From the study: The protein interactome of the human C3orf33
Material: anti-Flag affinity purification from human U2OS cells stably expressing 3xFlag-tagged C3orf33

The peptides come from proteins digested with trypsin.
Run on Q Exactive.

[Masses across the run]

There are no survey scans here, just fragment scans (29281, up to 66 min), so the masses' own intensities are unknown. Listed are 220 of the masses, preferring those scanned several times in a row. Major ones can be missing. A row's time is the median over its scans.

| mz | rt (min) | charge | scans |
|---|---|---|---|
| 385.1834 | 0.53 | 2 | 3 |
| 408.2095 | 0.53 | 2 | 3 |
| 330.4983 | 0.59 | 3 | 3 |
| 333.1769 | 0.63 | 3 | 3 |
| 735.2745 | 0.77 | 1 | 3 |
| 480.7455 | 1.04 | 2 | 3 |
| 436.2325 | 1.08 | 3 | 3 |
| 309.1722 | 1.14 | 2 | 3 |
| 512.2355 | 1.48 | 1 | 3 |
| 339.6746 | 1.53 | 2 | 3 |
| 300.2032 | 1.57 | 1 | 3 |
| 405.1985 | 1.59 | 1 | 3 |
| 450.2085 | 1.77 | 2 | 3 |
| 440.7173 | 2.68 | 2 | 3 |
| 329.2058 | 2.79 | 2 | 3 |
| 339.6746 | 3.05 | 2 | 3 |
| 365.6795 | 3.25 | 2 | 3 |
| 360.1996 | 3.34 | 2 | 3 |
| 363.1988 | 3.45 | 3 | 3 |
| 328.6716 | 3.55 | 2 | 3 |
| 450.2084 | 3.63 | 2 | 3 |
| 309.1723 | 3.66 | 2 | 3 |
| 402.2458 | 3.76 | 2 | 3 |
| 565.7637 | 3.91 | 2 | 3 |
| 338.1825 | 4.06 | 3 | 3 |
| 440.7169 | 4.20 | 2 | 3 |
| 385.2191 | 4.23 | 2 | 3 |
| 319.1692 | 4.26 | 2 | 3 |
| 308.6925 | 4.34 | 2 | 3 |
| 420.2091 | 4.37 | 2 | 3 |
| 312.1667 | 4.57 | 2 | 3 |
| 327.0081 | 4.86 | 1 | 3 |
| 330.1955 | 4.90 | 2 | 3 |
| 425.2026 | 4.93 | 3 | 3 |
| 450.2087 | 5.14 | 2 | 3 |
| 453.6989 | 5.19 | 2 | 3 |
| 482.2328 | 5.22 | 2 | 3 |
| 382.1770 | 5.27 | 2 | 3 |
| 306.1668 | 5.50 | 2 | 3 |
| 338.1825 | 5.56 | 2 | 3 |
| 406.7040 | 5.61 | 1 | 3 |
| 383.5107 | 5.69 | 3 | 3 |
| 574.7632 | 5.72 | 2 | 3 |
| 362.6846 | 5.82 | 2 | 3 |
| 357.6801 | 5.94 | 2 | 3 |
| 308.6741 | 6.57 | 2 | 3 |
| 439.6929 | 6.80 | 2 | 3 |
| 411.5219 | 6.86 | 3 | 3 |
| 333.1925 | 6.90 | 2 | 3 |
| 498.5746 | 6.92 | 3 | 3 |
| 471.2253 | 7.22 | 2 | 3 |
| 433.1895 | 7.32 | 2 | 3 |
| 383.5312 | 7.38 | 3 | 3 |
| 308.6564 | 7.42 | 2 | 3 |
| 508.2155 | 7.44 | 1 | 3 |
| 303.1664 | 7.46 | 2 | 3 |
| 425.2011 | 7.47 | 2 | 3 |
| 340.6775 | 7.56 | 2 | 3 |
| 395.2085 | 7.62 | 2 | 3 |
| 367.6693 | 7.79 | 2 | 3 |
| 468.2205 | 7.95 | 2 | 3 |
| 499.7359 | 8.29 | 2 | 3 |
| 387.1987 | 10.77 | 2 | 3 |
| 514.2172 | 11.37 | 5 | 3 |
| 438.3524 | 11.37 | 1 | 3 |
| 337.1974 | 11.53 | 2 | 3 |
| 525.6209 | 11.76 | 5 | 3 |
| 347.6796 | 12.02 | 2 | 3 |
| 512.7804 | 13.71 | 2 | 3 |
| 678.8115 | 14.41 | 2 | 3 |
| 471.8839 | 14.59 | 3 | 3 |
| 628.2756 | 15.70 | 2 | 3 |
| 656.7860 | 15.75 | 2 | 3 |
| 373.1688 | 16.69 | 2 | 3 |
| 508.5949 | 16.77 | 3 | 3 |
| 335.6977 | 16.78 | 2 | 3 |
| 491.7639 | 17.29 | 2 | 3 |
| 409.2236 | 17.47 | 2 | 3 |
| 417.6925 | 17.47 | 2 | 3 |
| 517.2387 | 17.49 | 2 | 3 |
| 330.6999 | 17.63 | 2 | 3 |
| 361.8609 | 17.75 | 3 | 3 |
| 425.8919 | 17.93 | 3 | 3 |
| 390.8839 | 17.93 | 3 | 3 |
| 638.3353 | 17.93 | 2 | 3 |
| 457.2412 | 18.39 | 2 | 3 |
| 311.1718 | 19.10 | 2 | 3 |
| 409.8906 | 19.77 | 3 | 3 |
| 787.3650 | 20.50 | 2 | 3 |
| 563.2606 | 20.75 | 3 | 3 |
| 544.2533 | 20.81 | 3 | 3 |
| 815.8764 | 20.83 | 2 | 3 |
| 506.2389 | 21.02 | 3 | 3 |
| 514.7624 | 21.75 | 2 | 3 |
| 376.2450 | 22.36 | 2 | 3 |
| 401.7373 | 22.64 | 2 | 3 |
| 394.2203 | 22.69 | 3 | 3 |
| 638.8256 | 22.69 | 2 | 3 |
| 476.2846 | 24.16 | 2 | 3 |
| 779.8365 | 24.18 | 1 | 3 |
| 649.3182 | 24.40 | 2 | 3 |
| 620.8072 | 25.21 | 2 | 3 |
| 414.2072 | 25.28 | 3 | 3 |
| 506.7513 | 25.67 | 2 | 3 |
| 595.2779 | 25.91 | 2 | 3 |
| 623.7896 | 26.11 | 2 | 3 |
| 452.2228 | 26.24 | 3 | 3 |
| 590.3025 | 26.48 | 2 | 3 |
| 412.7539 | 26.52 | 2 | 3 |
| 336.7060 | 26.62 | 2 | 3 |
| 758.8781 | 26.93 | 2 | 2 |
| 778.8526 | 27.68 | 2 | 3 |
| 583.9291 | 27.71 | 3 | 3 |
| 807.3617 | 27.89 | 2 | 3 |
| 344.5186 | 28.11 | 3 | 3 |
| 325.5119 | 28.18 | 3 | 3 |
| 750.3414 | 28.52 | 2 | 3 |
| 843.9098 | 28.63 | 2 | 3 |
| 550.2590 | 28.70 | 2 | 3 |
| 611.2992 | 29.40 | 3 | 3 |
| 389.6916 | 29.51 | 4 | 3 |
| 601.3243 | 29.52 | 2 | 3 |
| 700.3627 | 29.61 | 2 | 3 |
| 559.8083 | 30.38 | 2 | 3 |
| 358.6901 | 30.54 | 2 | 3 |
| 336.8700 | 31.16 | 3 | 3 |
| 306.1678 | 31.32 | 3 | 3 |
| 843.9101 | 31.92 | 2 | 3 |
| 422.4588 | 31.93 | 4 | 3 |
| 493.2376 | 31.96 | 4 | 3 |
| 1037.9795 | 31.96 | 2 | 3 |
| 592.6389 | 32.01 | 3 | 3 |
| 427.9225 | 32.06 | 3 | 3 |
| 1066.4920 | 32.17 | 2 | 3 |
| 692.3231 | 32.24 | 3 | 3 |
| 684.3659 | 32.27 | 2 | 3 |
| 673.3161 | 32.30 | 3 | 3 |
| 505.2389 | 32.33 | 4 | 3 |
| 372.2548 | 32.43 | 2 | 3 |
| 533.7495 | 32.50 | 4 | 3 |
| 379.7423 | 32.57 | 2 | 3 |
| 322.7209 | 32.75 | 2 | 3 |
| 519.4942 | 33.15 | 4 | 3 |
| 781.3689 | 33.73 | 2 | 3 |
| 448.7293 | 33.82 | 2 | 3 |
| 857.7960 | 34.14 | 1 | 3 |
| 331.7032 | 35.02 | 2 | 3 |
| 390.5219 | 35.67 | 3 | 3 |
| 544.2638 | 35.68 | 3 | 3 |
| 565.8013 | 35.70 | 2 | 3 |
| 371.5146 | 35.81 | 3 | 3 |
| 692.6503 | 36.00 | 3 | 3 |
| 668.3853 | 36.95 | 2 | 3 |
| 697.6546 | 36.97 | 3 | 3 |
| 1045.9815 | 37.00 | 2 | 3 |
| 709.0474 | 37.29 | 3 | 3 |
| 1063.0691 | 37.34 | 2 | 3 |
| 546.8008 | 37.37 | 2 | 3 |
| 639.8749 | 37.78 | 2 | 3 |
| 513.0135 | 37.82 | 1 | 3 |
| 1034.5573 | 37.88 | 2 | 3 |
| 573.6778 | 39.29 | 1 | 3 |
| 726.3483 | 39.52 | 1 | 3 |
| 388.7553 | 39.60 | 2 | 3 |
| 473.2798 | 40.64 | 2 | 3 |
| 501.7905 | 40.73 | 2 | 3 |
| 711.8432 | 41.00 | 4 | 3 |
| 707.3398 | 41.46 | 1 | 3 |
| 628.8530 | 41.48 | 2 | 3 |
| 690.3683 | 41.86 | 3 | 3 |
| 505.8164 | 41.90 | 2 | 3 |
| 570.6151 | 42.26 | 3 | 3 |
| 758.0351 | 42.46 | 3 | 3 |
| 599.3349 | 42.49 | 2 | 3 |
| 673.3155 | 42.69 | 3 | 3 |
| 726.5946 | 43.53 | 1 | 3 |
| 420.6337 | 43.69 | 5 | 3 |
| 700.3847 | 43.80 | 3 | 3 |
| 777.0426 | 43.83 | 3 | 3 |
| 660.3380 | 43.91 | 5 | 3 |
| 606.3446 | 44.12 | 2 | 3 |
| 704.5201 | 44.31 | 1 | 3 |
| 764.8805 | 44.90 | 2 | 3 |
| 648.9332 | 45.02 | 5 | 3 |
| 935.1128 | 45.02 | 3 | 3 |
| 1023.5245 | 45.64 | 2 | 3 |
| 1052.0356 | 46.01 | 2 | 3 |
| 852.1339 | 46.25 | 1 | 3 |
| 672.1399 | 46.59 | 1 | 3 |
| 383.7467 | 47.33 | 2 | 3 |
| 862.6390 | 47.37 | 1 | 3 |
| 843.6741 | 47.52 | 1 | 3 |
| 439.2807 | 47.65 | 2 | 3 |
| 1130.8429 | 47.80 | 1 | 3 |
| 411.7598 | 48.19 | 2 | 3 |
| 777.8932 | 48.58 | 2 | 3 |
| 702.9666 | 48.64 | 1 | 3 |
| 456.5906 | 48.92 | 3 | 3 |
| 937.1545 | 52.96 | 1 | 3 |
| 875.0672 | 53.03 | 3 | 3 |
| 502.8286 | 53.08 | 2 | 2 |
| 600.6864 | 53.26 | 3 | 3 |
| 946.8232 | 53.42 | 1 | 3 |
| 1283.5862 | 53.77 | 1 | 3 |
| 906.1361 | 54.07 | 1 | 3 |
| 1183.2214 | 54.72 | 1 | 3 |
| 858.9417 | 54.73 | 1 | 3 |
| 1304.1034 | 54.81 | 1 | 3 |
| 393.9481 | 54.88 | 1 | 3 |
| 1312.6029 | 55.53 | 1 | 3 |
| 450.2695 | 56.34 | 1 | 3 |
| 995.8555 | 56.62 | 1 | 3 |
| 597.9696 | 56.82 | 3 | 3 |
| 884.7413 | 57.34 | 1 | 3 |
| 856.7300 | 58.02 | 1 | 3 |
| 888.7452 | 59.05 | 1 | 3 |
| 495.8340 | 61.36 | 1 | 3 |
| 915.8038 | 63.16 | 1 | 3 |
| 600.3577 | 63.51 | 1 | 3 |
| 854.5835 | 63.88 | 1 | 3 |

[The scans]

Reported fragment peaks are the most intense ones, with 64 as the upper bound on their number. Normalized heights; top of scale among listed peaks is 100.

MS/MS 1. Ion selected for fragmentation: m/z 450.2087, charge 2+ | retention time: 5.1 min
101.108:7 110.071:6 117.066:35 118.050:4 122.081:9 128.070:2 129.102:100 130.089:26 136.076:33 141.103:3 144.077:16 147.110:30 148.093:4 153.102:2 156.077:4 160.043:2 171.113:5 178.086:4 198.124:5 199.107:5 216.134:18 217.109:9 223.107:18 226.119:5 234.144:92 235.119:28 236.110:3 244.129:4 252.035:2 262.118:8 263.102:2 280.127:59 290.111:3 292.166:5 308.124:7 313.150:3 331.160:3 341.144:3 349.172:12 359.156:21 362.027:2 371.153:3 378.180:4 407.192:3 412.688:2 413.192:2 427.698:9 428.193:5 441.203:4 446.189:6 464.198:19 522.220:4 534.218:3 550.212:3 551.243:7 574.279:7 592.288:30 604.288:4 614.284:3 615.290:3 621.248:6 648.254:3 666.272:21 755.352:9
Ions assigned: y1+ +K at 147.110 | y2+ +S at 234.144 | y3+ +D at 349.172 | y4+ +D at 464.198 | y5+ +K at 592.288 | y6+ +Y at 755.352 | y6++ at 378.180 | b2+ +[Carbamidomethyl]-SY at 308.124 | b4+ +KD at 551.243 | b5+ +D at 666.272 | y1-H2O+ at 129.102 | y2-H2O+ at 216.134 | y3-H2O+ at 331.160 | y4-H2O+ at 446.189 | y5-H2O+ at 574.279 | b2-H2O+ at 290.111 | b4-NH3+ at 534.218 | b5-H2O+ at 648.254 | a1+ at 117.066 | a2+ at 280.127 | prec-H2O++ at 441.203 | int. KD at 244.129 | int. YK at 292.166 | int. KDD at 359.156 | int. YKD at 407.192 | int. YKDD at 522.220 | imm. K at 101.108 | imm. Y at 136.076
Candidate: [Carbamidomethyl]-SYKDDSK (prob. 0.90)

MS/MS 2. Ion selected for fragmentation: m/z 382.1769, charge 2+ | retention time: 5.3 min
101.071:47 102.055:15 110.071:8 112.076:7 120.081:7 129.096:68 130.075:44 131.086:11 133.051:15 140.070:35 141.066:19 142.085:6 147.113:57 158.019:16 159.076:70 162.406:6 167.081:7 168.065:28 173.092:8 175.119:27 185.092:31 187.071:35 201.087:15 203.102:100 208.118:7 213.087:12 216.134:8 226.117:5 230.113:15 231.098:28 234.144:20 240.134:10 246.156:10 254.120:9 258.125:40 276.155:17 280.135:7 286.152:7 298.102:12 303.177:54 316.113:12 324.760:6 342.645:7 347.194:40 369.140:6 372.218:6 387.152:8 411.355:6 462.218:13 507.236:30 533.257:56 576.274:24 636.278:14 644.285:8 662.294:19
Ions assigned: y1+ +K at 147.113 | y2+ +E at 276.155 | y3+ +A at 347.194 | y4+ +D at 462.218 | y5+ +A at 533.257 | y6+ +E at 662.294 | b2+ +TE at 231.098 | y5-H2O++ at 258.125 | y6-H2O+ at 644.285 | b2-H2O+ at 213.087 | a2+ at 203.102 | int. EAD-H2O at 298.102 | int. EAD at 316.113 | int. EADA at 387.152 | imm. E at 102.055
Candidate: TEADAEK (prob. 0.99)

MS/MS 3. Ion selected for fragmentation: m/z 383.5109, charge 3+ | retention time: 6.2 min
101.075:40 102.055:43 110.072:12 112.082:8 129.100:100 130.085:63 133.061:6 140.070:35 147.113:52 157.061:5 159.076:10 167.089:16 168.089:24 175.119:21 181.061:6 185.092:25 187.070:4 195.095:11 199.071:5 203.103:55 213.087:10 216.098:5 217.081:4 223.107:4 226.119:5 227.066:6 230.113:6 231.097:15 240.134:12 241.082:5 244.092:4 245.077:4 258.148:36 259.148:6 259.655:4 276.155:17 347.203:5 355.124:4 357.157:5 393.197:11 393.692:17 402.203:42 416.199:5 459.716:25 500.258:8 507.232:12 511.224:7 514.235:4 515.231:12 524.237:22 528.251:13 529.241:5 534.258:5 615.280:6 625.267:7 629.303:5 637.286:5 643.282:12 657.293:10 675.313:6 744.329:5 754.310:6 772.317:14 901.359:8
Ions assigned: y1+ +K at 147.113 | y2+ +E at 276.155 | y3++ +E at 203.103 | y6++ +QRN at 402.203 | y7++ +D at 459.716 | y8++ +E at 524.237 | b2+ +TE at 231.097 | b6+ at 744.329 | y1-NH3+ at 130.085 | y2-H2O+ at 258.148 | y6-H2O++ at 393.197 | y6-NH3++ at 393.692 | y8-H2O++ at 515.231 | b2-H2O+ at 213.087 | int. DQRN at 514.235 | int. QRNE at 528.251 | imm. E at 102.055
Candidate: TEDQRNEEK (prob. 0.99)

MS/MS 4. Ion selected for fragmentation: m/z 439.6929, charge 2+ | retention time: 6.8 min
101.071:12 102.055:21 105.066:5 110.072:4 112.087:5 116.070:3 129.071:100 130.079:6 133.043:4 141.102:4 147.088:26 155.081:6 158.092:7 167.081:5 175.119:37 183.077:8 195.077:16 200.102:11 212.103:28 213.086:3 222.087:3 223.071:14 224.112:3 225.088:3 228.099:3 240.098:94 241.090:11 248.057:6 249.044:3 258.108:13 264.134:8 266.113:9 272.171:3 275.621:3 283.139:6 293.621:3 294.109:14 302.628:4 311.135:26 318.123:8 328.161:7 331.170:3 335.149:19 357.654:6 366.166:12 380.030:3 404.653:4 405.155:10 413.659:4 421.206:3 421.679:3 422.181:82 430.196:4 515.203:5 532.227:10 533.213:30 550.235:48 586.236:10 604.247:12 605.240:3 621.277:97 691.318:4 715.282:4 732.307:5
Ions assigned: y1+ +R at 175.119 | y2+ +C[Carbamidomethyl] at 335.149 | y3+ +S at 422.181 | y4+ +Q at 550.235 | y4++ at 275.621 | y5+ +A at 621.277 | b2+ +EQ at 258.108 | y1-NH3+ at 158.092 | y2-NH3+ at 318.123 | y3-NH3+ at 405.155 | y4-H2O+ at 532.227 | y4-NH3+ at 533.213 | y5-NH3+ at 604.247 | y5-NH3++ at 302.628 | y6-NH3+ at 732.307 | y6-H2O++ at 366.166 | b2-H2O+ at 240.098 | b3-H2O+ at 311.135 | a1+ at 102.055 | int. QA at 200.102 | int. QAQ at 328.161 | imm. Q at 101.071 | imm. R-NH3 at 112.087 | imm. C(cam) at 133.043
Candidate: EQAQSC[Carbamidomethyl]R (prob. 0.99)

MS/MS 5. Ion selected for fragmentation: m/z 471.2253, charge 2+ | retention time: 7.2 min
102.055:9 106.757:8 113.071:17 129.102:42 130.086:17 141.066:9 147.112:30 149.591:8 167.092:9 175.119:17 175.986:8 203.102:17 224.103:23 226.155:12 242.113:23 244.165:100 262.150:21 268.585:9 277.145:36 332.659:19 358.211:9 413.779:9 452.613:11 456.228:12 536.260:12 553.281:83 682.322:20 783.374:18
Ions assigned: y1+ +R at 175.119 | y2+ +S at 262.150 | y3+ +H[Carbamidomethyl] at 456.228 | y4+ +P at 553.281 | y4++ at 277.145 | y5+ +E at 682.322 | y6+ +T at 783.374 | y4-NH3+ at 536.260 | y5-H2O++ at 332.659 | b2-H2O+ at 141.066 | b3-H2O+ at 242.113 | int. TT at 203.102 | imm. E at 102.055
Candidate: GTTEPH[Carbamidomethyl]SR (prob. 0.90)

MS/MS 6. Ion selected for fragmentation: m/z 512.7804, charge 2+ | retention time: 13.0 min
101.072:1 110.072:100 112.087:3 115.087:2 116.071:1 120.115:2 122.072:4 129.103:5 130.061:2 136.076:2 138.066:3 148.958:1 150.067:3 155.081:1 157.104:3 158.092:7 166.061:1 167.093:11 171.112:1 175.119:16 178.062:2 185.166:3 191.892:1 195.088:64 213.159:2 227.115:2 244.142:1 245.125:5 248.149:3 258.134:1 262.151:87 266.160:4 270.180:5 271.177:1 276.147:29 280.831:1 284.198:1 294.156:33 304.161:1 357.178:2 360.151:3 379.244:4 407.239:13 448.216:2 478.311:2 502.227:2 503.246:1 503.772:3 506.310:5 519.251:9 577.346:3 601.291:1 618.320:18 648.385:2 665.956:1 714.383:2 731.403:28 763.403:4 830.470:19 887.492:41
Ions assigned: y1+ +R at 175.119 | y2+ +S at 262.151 | y4+ +AD at 448.216 | y5+ +A at 519.251 | y6+ +V at 618.320 | y7+ +I at 731.403 | y8+ +V at 830.470 | y9+ +G at 887.492 | b2+ +HG at 195.088 | b3+ +V at 294.156 | b4+ +I at 407.239 | b5+ +V at 506.310 | b6+ +A at 577.346 | b7+ +A at 648.385 | b8+ +D at 763.403 | y1-NH3+ at 158.092 | y2-H2O+ at 244.142 | y2-NH3+ at 245.125 | y3-NH3+ at 360.151 | y5-NH3+ at 502.227 | y6-NH3+ at 601.291 | y7-NH3+ at 714.383 | b3-H2O+ at 276.147 | a2+ at 167.093 | a3+ at 266.160 | a4+ at 379.244 | a5+ at 478.311 | prec-H2O++ at 503.772 | int. VA at 171.112 | int. VI-CO at 185.166 | int. VI at 213.159 | int. GVI at 270.180 | int. IVA at 284.198 | int. VAAD at 357.178 | imm. H at 110.072 | imm. R-NH3 at 112.087
Candidate: HGVIVAADSR (prob. 0.99)

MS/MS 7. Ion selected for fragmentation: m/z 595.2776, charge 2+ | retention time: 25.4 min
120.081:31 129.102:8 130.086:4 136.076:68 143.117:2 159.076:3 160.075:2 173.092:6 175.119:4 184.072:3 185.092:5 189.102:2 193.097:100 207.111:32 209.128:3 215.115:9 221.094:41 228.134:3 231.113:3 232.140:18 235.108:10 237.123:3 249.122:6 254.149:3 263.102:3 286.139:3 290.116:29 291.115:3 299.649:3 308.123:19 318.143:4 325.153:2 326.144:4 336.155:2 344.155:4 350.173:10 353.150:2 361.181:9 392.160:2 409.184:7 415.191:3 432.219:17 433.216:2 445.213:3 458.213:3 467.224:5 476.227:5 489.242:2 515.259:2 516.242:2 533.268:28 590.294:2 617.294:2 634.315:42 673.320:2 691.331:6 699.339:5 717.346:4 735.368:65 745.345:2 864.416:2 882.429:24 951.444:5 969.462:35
Ions assigned: y1+ +R at 175.119 | y2+ +E[Carbamidomethyl] at 361.181 | y3+ +A at 432.219 | y4+ +T at 533.268 | y5+ +T at 634.315 | y6+ +T at 735.368 | y7+ +F at 882.429 | y8+ +S at 969.462 | b2+ +GY at 221.094 | b3+ +S at 308.123 | y2-NH3+ at 344.155 | y3-NH3+ at 415.191 | y4-H2O+ at 515.259 | y4-NH3+ at 516.242 | y5-NH3+ at 617.294 | y6-H2O+ at 717.346 | y7-H2O+ at 864.416 | y8-H2O+ at 951.444 | y8-H2O++ at 476.227 | b3-H2O+ at 290.116 | a2+ at 193.097 | int. TA at 173.092 | int. SF-CO at 207.111 | int. FT-H2O at 231.113 | int. SF at 235.108 | int. FT at 249.122 | int. SFT-H2O at 318.143 | int. SFT at 336.155 | int. FTT at 350.173 | imm. F at 120.081 | imm. Y at 136.076
Candidate: GYSFTTTAE[Carbamidomethyl]R (prob. 0.40)

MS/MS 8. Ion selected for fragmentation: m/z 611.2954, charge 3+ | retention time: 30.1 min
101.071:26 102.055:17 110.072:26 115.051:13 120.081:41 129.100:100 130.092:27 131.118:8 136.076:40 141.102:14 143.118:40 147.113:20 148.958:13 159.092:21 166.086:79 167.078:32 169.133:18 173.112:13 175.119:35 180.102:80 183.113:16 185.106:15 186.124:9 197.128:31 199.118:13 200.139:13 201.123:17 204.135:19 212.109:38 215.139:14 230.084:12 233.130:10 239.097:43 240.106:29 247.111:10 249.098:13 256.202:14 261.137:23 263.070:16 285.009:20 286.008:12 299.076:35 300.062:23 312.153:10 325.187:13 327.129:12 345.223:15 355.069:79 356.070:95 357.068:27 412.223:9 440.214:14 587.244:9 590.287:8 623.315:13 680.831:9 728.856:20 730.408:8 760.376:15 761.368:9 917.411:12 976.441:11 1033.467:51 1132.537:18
Ions assigned: y1+ +R at 175.119 | y3+ +VA at 345.223 | y5+ +YD at 623.315 | y6+ +H at 760.376 | y8+ +SE at 976.441 | y9+ +G at 1033.467 | y10+ +V at 1132.537 | y13++ +PNI at 728.856 | b5+ at 587.244 | b2-CH4SO+ at 197.128 | b3-CH4SO+ at 312.153 | a2+ at 233.130 | imm. E at 102.055 | imm. H at 110.072 | imm. Y at 136.076
Candidate: IM[Oxidation]DPNIVGSEHYDVAR (prob. 0.99)

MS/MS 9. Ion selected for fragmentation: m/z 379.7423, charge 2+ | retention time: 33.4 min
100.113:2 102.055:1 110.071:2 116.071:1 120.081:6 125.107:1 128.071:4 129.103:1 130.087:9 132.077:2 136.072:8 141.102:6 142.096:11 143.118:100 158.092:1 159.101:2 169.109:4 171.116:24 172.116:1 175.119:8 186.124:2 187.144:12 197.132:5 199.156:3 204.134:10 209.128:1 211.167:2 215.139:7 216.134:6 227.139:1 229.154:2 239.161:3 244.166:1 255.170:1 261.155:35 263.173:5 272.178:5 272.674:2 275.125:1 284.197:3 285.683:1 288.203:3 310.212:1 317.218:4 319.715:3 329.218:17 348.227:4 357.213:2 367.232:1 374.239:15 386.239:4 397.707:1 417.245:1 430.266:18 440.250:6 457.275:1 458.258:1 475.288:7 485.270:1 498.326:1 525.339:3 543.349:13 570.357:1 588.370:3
Ions assigned: y2+ +NK at 261.155 | y3+ +L at 374.239 | y4+ +T at 475.288 | y5+ +L at 588.370 | b3+ +LGL at 284.197 | b5+ +TL at 498.326 | y1-H2O+ at 129.103 | y1-NH3+ at 130.087 | y3-NH3+ at 357.213 | y4-H2O+ at 457.275 | y4-NH3+ at 458.258 | y5-H2O+ at 570.357 | y5-H2O++ at 285.683 | b4-H2O+ at 367.232 | a2+ at 143.118 | int. LT-CO at 187.144 | int. LT at 215.139
Candidate: LGLTLNK (prob. 0.95)

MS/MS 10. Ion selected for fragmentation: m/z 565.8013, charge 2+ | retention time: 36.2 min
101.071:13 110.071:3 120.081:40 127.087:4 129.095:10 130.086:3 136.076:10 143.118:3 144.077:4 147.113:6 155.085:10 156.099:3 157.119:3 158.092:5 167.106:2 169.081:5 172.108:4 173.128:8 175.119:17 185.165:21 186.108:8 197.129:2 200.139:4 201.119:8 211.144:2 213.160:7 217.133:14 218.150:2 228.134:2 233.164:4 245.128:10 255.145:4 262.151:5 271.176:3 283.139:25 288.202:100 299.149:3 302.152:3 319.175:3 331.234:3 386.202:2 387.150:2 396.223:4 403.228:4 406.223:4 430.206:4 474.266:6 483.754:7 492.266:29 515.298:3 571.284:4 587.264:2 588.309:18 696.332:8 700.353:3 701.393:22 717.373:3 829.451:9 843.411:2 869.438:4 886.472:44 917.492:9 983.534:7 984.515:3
Ions assigned: y1+ +R at 175.119 | y2+ +L at 288.202 | y3+ +D at 403.228 | y4+ +A at 474.266 | y5+ +N at 588.309 | y6+ +L at 701.393 | y7+ +Q at 829.451 | y8+ +G at 886.472 | y9+ +P at 983.534 | y9++ at 492.266 | b2+ +FP at 245.128 | b3+ +G at 302.152 | b4+ +Q at 430.206 | y1-NH3+ at 158.092 | y2-NH3+ at 271.176 | y3-NH3+ at 386.202 | y5-NH3+ at 571.284 | y7-H2O++ at 406.223 | y8-NH3+ at 869.438 | y9-NH3++ at 483.754 | a2+ at 217.133 | int. LN-CO at 200.139 | int. LN at 228.134 | int. PGQ at 283.139 | int. PGQL at 396.223 | imm. Q at 101.071 | imm. F at 120.081
Candidate: FPGQLNADLR (prob. 0.99)

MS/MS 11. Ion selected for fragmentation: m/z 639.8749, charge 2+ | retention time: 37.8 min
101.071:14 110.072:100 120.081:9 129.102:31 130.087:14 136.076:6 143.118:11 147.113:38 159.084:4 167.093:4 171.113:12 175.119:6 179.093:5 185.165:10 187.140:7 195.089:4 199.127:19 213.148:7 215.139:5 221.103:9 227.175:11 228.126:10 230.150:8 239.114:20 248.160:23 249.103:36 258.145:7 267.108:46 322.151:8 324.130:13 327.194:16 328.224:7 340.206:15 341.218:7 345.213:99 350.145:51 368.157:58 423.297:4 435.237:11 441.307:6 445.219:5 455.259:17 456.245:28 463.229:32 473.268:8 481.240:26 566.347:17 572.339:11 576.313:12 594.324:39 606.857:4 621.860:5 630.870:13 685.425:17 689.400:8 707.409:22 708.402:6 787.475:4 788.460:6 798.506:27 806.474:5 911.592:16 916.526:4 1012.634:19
Ions assigned: y1+ +K at 147.113 | y2+ +T at 248.160 | y3+ +P at 345.213 | y4+ +Q at 473.268 | y5+ +V at 572.339 | y6+ +L at 685.425 | y7+ +L at 798.506 | y8+ +I at 911.592 | y9+ +T at 1012.634 | b2+ +[Acetyl]-SH at 267.108 | b3+ +T at 368.157 | b4+ +I at 481.240 | b5+ +L at 594.324 | b6+ +L at 707.409 | b7+ +V at 806.474 | y1-H2O+ at 129.102 | y1-NH3+ at 130.087 | y2-H2O+ at 230.150 | y4-H2O+ at 455.259 | y4-NH3+ at 456.245 | y10-H2O++ at 566.347 | b3-H2O+ at 350.145 | b4-H2O+ at 463.229 | b5-H2O+ at 576.313 | b6-H2O+ at 689.400 | b7-H2O+ at 788.460 | b8-H2O+ at 916.526 | a2+ at 239.114 | prec-H2O++ at 630.870 | int. TI at 215.139 | int. IL at 227.175 | int. TIL at 328.224 | int. LVQ at 341.218 | int. TILL at 441.307 | imm. Q at 101.071 | imm. H at 110.072
Candidate: [Acetyl]-SHTILLVQPTK (prob. 0.99)

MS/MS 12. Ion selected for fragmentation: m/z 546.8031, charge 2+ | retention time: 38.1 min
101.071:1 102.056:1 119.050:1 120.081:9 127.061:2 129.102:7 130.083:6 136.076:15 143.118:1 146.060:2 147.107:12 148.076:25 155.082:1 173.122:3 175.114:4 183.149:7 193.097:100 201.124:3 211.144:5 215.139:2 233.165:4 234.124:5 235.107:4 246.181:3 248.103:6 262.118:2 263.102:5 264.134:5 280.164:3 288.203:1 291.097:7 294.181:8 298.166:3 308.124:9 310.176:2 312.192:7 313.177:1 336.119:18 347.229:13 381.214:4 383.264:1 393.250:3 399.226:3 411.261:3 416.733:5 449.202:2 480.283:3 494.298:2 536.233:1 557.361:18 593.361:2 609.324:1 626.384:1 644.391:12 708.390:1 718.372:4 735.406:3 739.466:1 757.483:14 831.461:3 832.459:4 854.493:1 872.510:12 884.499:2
Ions assigned: y2+ +VK at 246.181 | y3+ +T at 347.229 | y5+ +PI at 557.361 | y6+ +S at 644.391 | y7+ +L at 757.483 | y8+ +D at 872.510 | b2+ +[Carbamidomethyl]-YD at 336.119 | b3+ +L at 449.202 | b4+ +S at 536.233 | y1-H2O+ at 129.102 | y6-H2O+ at 626.384 | y7-H2O+ at 739.466 | y8-H2O+ at 854.493 | a1+ at 193.097 | a2+ at 308.124 | int. PI-CO at 183.149 | int. LS at 201.124 | int. PI at 211.144 | int. IT at 215.139 | int. PIT-H2O at 294.181 | int. PIT at 312.192 | int. SPIT at 399.226 | int. LSPI at 411.261 | imm. Y at 136.076
Candidate: [Carbamidomethyl]-YDLSPITVK (prob. 0.85)

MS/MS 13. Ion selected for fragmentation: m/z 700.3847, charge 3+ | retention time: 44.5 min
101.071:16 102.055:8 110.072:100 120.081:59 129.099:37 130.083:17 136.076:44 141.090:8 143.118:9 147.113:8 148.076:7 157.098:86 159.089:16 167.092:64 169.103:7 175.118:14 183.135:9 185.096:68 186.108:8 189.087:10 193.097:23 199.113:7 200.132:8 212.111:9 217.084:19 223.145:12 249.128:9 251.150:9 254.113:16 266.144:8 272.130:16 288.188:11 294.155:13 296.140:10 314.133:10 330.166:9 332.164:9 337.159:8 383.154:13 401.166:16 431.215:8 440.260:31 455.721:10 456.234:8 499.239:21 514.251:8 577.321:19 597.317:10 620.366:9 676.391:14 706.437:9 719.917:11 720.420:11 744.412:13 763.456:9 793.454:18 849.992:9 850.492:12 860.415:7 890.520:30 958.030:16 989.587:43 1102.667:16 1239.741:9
Ions assigned: y1+ +K at 147.113 | y3+ +H[Carbamidomethyl]V at 440.260 | y4+ +H at 577.321 | y5+ +V at 676.391 | y7+ +TI at 890.520 | y8+ +V at 989.587 | y9+ +I at 1102.667 | y10+ +H at 1239.741 | y10++ at 620.366 | y12++ +AQ at 719.917 | y13++ +F at 793.454 | y14++ +L at 849.992 | y16++ +SE at 958.030 | b4+ at 401.166 | b5+ +L at 514.251 | b8+ +FAQ at 860.415 | b9++ +H at 499.239 | b3-H2O+ at 254.113 | b4-H2O+ at 383.154 | a2+ at 157.098 | int. SE-CO at 189.087 | int. SE at 217.084 | int. HI at 251.150 | int. H[Carbamidomethyl]V at 294.155 | int. PSE at 314.133 | int. SEL at 330.166 | int. AQH at 337.159 | int. VHH[Carbamidomethyl] at 431.215 | imm. Q at 101.071 | imm. E at 102.055 | imm. H at 110.072 | imm. F at 120.081 | y12++ iso1 at 720.420 | y14++ iso1 at 850.492
Candidate: SPSELFAQHIVTIVHH[Carbamidomethyl]VK (prob. 0.70)

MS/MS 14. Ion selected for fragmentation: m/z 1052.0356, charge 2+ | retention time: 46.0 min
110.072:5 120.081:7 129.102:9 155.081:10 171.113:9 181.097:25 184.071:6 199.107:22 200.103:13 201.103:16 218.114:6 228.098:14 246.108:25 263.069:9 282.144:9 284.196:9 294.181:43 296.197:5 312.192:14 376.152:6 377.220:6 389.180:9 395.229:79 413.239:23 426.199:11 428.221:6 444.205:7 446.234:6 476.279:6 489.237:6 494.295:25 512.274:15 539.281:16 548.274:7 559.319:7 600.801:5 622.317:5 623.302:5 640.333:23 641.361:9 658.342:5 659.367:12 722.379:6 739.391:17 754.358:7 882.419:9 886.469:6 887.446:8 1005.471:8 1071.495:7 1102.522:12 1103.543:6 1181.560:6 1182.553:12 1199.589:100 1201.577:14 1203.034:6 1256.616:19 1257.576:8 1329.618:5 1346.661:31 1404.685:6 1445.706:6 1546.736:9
Ions assigned: y4+ at 446.234 | y5+ +L at 559.319 | y9+ at 1005.471 | y10+ +P at 1102.522 | y11+ +P at 1199.589 | y12+ +F at 1346.661 | y13+ +V at 1445.706 | b2+ +[Carbamidomethyl]-ST at 246.108 | b4+ +PT at 444.205 | b6+ +LT at 658.342 | y1-H2O+ at 129.102 | y4-H2O+ at 428.221 | y11-H2O+ at 1181.560 | y11-NH3+ at 1182.553 | y12-NH3+ at 1329.618 | b2-H2O+ at 228.098 | b4-H2O+ at 426.199 | b5-H2O+ at 539.281 | b6-H2O+ at 640.333 | b7-H2O+ at 739.391 | b8-H2O+ at 886.469 | a2+ at 218.114 | int. PPS at 282.144 | int. PTL-H2O at 294.181 | int. PTL at 312.192 | int. TPTL at 413.239 | imm. F at 120.081
Candidate: [Carbamidomethyl]-STPTLTVFPPSTEELQGNK (prob. 0.65)

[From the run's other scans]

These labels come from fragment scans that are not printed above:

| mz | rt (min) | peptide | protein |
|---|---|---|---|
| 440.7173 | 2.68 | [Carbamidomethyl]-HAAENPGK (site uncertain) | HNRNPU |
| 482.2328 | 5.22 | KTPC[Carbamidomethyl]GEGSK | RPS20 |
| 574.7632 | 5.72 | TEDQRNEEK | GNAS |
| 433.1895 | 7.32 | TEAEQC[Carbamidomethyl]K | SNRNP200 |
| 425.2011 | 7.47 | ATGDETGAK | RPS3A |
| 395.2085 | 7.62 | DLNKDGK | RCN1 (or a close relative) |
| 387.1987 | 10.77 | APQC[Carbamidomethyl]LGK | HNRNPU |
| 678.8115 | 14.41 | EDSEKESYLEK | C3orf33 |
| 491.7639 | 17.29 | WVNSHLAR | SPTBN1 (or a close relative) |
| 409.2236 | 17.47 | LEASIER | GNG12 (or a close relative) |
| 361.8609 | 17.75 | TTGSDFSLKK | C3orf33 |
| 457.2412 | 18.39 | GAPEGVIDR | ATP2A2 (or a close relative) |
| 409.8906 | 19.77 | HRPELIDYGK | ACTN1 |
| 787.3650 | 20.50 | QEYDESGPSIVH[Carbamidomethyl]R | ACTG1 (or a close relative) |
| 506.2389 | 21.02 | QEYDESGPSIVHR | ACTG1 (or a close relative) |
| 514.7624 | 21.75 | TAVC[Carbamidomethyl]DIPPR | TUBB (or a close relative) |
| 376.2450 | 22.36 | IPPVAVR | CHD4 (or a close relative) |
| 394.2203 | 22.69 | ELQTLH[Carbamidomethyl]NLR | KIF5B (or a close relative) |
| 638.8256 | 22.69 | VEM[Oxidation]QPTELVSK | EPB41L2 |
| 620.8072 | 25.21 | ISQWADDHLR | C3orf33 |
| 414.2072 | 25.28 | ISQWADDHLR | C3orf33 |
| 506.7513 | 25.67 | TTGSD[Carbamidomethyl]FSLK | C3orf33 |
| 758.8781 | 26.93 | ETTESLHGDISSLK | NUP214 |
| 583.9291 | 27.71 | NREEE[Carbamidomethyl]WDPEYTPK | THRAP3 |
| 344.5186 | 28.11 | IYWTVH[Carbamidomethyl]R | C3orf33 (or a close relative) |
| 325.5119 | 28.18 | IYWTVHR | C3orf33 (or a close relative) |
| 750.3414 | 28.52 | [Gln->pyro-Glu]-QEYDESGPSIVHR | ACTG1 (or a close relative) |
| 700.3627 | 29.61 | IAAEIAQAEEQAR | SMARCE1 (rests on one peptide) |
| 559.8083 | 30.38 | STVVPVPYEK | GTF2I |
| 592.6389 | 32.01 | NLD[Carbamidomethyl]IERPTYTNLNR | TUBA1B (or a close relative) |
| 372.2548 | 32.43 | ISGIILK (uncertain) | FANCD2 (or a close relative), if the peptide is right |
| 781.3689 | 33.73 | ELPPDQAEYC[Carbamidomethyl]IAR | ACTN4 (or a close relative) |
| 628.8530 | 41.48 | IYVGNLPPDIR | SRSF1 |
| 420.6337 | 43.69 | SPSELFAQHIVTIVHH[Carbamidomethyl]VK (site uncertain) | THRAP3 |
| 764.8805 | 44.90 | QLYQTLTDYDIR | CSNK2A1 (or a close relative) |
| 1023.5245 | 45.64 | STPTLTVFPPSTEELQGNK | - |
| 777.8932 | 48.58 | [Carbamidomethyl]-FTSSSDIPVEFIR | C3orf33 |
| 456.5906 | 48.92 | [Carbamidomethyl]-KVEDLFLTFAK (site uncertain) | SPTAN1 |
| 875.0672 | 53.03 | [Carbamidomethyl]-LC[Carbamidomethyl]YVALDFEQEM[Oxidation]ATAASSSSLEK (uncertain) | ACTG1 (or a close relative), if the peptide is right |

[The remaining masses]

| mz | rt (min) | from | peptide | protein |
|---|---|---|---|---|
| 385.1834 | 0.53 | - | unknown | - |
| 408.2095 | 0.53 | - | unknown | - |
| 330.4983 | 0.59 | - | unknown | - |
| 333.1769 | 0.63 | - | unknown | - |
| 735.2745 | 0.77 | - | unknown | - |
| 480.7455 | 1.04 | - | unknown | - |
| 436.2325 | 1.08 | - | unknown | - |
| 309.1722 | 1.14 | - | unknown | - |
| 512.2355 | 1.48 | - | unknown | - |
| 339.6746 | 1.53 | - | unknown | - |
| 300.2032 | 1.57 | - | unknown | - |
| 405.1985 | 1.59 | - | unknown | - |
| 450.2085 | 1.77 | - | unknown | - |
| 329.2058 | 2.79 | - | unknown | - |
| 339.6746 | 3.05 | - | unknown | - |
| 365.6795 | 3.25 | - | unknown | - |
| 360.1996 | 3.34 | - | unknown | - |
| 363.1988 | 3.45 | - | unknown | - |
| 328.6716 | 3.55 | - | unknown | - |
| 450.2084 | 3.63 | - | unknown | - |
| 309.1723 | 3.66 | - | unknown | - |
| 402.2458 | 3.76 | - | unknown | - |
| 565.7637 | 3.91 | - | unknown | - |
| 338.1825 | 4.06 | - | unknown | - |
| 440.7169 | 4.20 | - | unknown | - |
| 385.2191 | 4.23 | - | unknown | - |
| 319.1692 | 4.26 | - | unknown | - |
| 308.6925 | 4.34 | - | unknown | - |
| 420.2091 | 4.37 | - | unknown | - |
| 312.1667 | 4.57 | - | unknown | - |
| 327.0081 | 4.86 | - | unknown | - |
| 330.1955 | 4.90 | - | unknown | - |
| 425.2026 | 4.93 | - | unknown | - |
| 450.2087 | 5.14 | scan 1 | [Carbamidomethyl]-SYKDDSK | BCLAF1 |
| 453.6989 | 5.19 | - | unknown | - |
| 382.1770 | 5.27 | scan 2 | TEADAEK | NCL |
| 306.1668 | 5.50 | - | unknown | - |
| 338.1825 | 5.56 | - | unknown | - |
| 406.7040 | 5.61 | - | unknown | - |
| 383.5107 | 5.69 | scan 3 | TEDQRNEEK | GNAS |
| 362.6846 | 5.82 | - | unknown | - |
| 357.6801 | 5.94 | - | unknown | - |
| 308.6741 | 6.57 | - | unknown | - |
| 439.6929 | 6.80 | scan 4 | EQAQSC[Carbamidomethyl]R | SPTAN1 |
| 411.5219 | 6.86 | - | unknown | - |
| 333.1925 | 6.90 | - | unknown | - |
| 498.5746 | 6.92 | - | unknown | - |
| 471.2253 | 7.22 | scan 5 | GTTEPH[Carbamidomethyl]SR | MTA2 |
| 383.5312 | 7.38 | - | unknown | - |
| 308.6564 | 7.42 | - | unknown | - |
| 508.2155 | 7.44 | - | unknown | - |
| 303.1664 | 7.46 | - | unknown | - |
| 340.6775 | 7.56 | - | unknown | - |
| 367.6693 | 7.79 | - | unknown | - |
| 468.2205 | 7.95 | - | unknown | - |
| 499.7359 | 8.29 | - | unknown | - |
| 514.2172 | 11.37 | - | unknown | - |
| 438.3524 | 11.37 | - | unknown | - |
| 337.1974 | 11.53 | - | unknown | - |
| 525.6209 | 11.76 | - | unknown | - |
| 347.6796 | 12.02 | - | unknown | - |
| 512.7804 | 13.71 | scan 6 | HGVIVAADSR | PSMB5 |
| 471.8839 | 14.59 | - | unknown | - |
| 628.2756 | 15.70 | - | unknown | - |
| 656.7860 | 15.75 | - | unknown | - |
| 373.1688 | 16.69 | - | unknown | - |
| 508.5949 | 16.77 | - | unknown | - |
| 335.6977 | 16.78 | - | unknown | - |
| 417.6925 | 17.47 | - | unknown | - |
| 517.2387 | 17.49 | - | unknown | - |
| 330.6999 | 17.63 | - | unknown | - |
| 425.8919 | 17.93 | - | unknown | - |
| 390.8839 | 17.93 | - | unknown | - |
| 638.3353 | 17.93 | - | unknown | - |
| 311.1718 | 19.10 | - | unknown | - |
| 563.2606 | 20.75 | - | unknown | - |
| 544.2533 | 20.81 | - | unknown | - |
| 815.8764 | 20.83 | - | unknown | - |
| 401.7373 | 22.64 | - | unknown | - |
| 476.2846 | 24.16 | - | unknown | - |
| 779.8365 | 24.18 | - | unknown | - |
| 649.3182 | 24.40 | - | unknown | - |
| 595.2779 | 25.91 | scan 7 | GYSFTTTAE[Carbamidomethyl]R (only a guess) | ACTG1 (or a close relative), if the peptide is right |
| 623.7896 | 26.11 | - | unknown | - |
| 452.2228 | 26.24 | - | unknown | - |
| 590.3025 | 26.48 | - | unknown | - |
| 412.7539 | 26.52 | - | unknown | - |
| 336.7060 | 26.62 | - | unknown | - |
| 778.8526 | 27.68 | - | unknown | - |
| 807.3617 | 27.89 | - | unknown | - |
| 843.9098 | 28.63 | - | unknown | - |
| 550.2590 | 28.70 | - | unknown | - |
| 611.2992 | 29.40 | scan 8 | IM[Oxidation]DPNIVGSEHYDVAR | ATP5F1B |
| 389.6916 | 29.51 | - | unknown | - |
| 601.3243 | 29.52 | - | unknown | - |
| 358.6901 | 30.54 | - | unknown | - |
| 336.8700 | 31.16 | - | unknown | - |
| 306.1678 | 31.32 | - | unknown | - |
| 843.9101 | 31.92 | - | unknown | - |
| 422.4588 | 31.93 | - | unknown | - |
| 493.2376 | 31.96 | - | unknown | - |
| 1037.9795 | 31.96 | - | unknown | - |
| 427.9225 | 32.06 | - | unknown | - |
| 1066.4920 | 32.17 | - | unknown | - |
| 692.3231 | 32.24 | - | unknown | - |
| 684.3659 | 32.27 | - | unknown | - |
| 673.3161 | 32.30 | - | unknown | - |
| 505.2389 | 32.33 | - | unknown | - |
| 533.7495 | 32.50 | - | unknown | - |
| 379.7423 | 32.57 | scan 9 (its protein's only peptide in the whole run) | LGLTLNK | LRRC27 (rests on one peptide) |
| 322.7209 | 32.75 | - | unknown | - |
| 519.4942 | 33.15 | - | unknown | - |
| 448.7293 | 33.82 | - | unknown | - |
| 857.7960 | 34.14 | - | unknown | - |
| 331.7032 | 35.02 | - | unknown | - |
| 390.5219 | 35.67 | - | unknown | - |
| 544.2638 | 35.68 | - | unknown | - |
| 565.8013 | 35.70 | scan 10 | FPGQLNADLR | TUBB (or a close relative) |
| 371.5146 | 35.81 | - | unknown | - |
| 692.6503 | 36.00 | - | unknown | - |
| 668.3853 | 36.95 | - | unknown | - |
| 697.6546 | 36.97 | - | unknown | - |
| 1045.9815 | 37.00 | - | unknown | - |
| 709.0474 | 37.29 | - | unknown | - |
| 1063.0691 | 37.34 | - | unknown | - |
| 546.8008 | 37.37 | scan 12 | [Carbamidomethyl]-YDLSPITVK | ERGIC1 |
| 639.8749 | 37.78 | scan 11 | [Acetyl]-SHTILLVQPTK | ERH |
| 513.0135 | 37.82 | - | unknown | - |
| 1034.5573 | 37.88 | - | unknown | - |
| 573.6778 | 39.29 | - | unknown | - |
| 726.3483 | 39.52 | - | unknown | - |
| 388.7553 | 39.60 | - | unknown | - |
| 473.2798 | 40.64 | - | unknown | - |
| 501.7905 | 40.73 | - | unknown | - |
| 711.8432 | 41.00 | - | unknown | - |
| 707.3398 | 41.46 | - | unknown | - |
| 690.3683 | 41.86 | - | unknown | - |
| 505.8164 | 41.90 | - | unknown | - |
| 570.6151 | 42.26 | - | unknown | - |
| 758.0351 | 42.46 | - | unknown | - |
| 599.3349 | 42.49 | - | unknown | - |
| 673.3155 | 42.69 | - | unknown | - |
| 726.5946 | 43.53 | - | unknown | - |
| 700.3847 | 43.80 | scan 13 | SPSELFAQHIVTIVHH[Carbamidomethyl]VK (uncertain) | THRAP3, if the peptide is right |
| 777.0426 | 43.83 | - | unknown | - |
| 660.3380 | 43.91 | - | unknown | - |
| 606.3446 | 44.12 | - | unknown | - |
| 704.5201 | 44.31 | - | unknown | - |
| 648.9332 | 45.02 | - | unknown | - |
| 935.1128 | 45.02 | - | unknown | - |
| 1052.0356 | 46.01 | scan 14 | [Carbamidomethyl]-STPTLTVFPPSTEELQGNK (uncertain) | - |
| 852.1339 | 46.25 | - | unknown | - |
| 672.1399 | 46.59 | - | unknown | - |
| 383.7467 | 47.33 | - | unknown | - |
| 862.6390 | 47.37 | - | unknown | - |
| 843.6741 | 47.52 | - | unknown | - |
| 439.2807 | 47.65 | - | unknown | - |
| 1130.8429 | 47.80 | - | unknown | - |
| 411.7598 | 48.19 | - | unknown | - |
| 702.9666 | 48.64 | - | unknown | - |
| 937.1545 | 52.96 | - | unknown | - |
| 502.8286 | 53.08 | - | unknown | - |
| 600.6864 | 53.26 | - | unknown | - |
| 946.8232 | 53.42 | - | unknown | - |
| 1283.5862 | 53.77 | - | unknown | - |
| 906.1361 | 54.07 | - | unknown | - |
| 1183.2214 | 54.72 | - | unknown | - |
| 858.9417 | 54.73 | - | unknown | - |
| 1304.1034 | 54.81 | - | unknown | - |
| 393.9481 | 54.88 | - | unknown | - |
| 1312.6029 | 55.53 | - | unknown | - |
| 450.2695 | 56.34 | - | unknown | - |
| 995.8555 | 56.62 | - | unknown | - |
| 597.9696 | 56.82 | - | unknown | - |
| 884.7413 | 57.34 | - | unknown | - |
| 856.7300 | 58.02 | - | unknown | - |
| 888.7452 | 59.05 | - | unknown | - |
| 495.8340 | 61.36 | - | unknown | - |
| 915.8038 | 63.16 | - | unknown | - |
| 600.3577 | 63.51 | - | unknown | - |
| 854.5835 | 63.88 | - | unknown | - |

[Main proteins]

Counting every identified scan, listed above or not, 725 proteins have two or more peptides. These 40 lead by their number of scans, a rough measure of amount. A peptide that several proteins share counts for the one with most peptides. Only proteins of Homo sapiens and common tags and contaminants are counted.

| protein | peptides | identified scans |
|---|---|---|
| Spectrin alpha chain, non-erythrocytic 1 (SPTAN1, Q13813) | 134 | 228 |
| Spectrin beta chain, non-erythrocytic 1 (SPTBN1, Q01082) | 114 | 184 |
| Actin, cytoplasmic 2 (ACTG1, P63261) | 39 | 163 |
| Bcl-2-associated transcription factor 1 (BCLAF1, Q9NYF8) | 52 | 121 |
| Alpha-actinin-4 (ACTN4, O43707) | 54 | 119 |
| DNA-dependent protein kinase catalytic subunit (PRKDC, P78527) | 103 | 112 |
| Protein C3orf33 (C3orf33, Q6P1S2) | 39 | 110 |
| Thyroid hormone receptor-associated protein 3 (THRAP3, Q9Y2W1) | 44 | 95 |
| Angiomotin (AMOT, Q4VCS5) | 41 | 85 |
| Focadhesin (FOCAD, Q5VW36) | 50 | 80 |
| Nuclear pore complex protein Nup205 (NUP205, Q92621) | 56 | 77 |
| Nucleoprotein TPR (TPR, P12270) | 59 | 74 |
| Pre-mRNA-processing-splicing factor 8 (PRPF8, Q6P2Q9) | 62 | 73 |
| Filamin-A (FLNA, P21333) | 56 | 73 |
| Unconventional myosin-Ib (MYO1B, O43795) | 47 | 67 |
| Chromodomain-helicase-DNA-binding protein 4 (CHD4, Q14839) | 46 | 67 |
| U5 small nuclear ribonucleoprotein 200 kDa helicase (SNRNP200, O75643) | 47 | 60 |
| Keratin, type II cytoskeletal 1 (KRT1, P04264), a common contaminant | 35 | 59 |
| Metastasis-associated protein MTA1 (MTA1, Q13330) | 31 | 59 |
| Drebrin (DBN1, Q16643) | 28 | 55 |
| Unconventional myosin-Id (MYO1D, O94832) | 35 | 53 |
| Myosin-10 (MYH10, P35580) | 44 | 52 |
| Coronin-1C (CORO1C, Q9ULV4) | 28 | 52 |
| Metastasis-associated protein MTA2 (MTA2, O94776) | 27 | 52 |
| LIM domain and actin-binding protein 1 (LIMA1, Q9UHB6) | 38 | 51 |
| Vimentin (VIM, P08670) | 29 | 50 |
| Importin-7 (IPO7, O95373) | 29 | 50 |
| Importin subunit beta-1 (KPNB1, Q14974) | 28 | 50 |
| Lamin-B1 (LMNB1, P20700) | 30 | 43 |
| Heat shock cognate 71 kDa protein (HSPA8, P11142) | 26 | 43 |
| 116 kDa U5 small nuclear ribonucleoprotein component (EFTUD2, Q15029) | 29 | 42 |
| Spectrin beta chain, non-erythrocytic 2 (SPTBN2, O15020) | 35 | 41 |
| Keratin, type I cytoskeletal 10 (KRT10, P13645), a common contaminant | 27 | 41 |
| Filamin-B (FLNB, O75369) | 36 | 40 |
| Sarcoplasmic/endoplasmic reticulum calcium ATPase 2 (ATP2A2, P16615) | 32 | 40 |
| Tubulin beta chain (TUBB, P07437) | 19 | 40 |
| Unconventional myosin-Ic (MYO1C, O00159) | 31 | 39 |
| ATPase family AAA domain-containing protein 3A (ATAD3A, Q9NVI7) | 23 | 38 |
| Histone-binding protein RBBP7 (RBBP7, Q16576) | 19 | 38 |
| Tubulin alpha-1B chain (TUBA1B, P68363) (or a close relative) | 18 | 38 |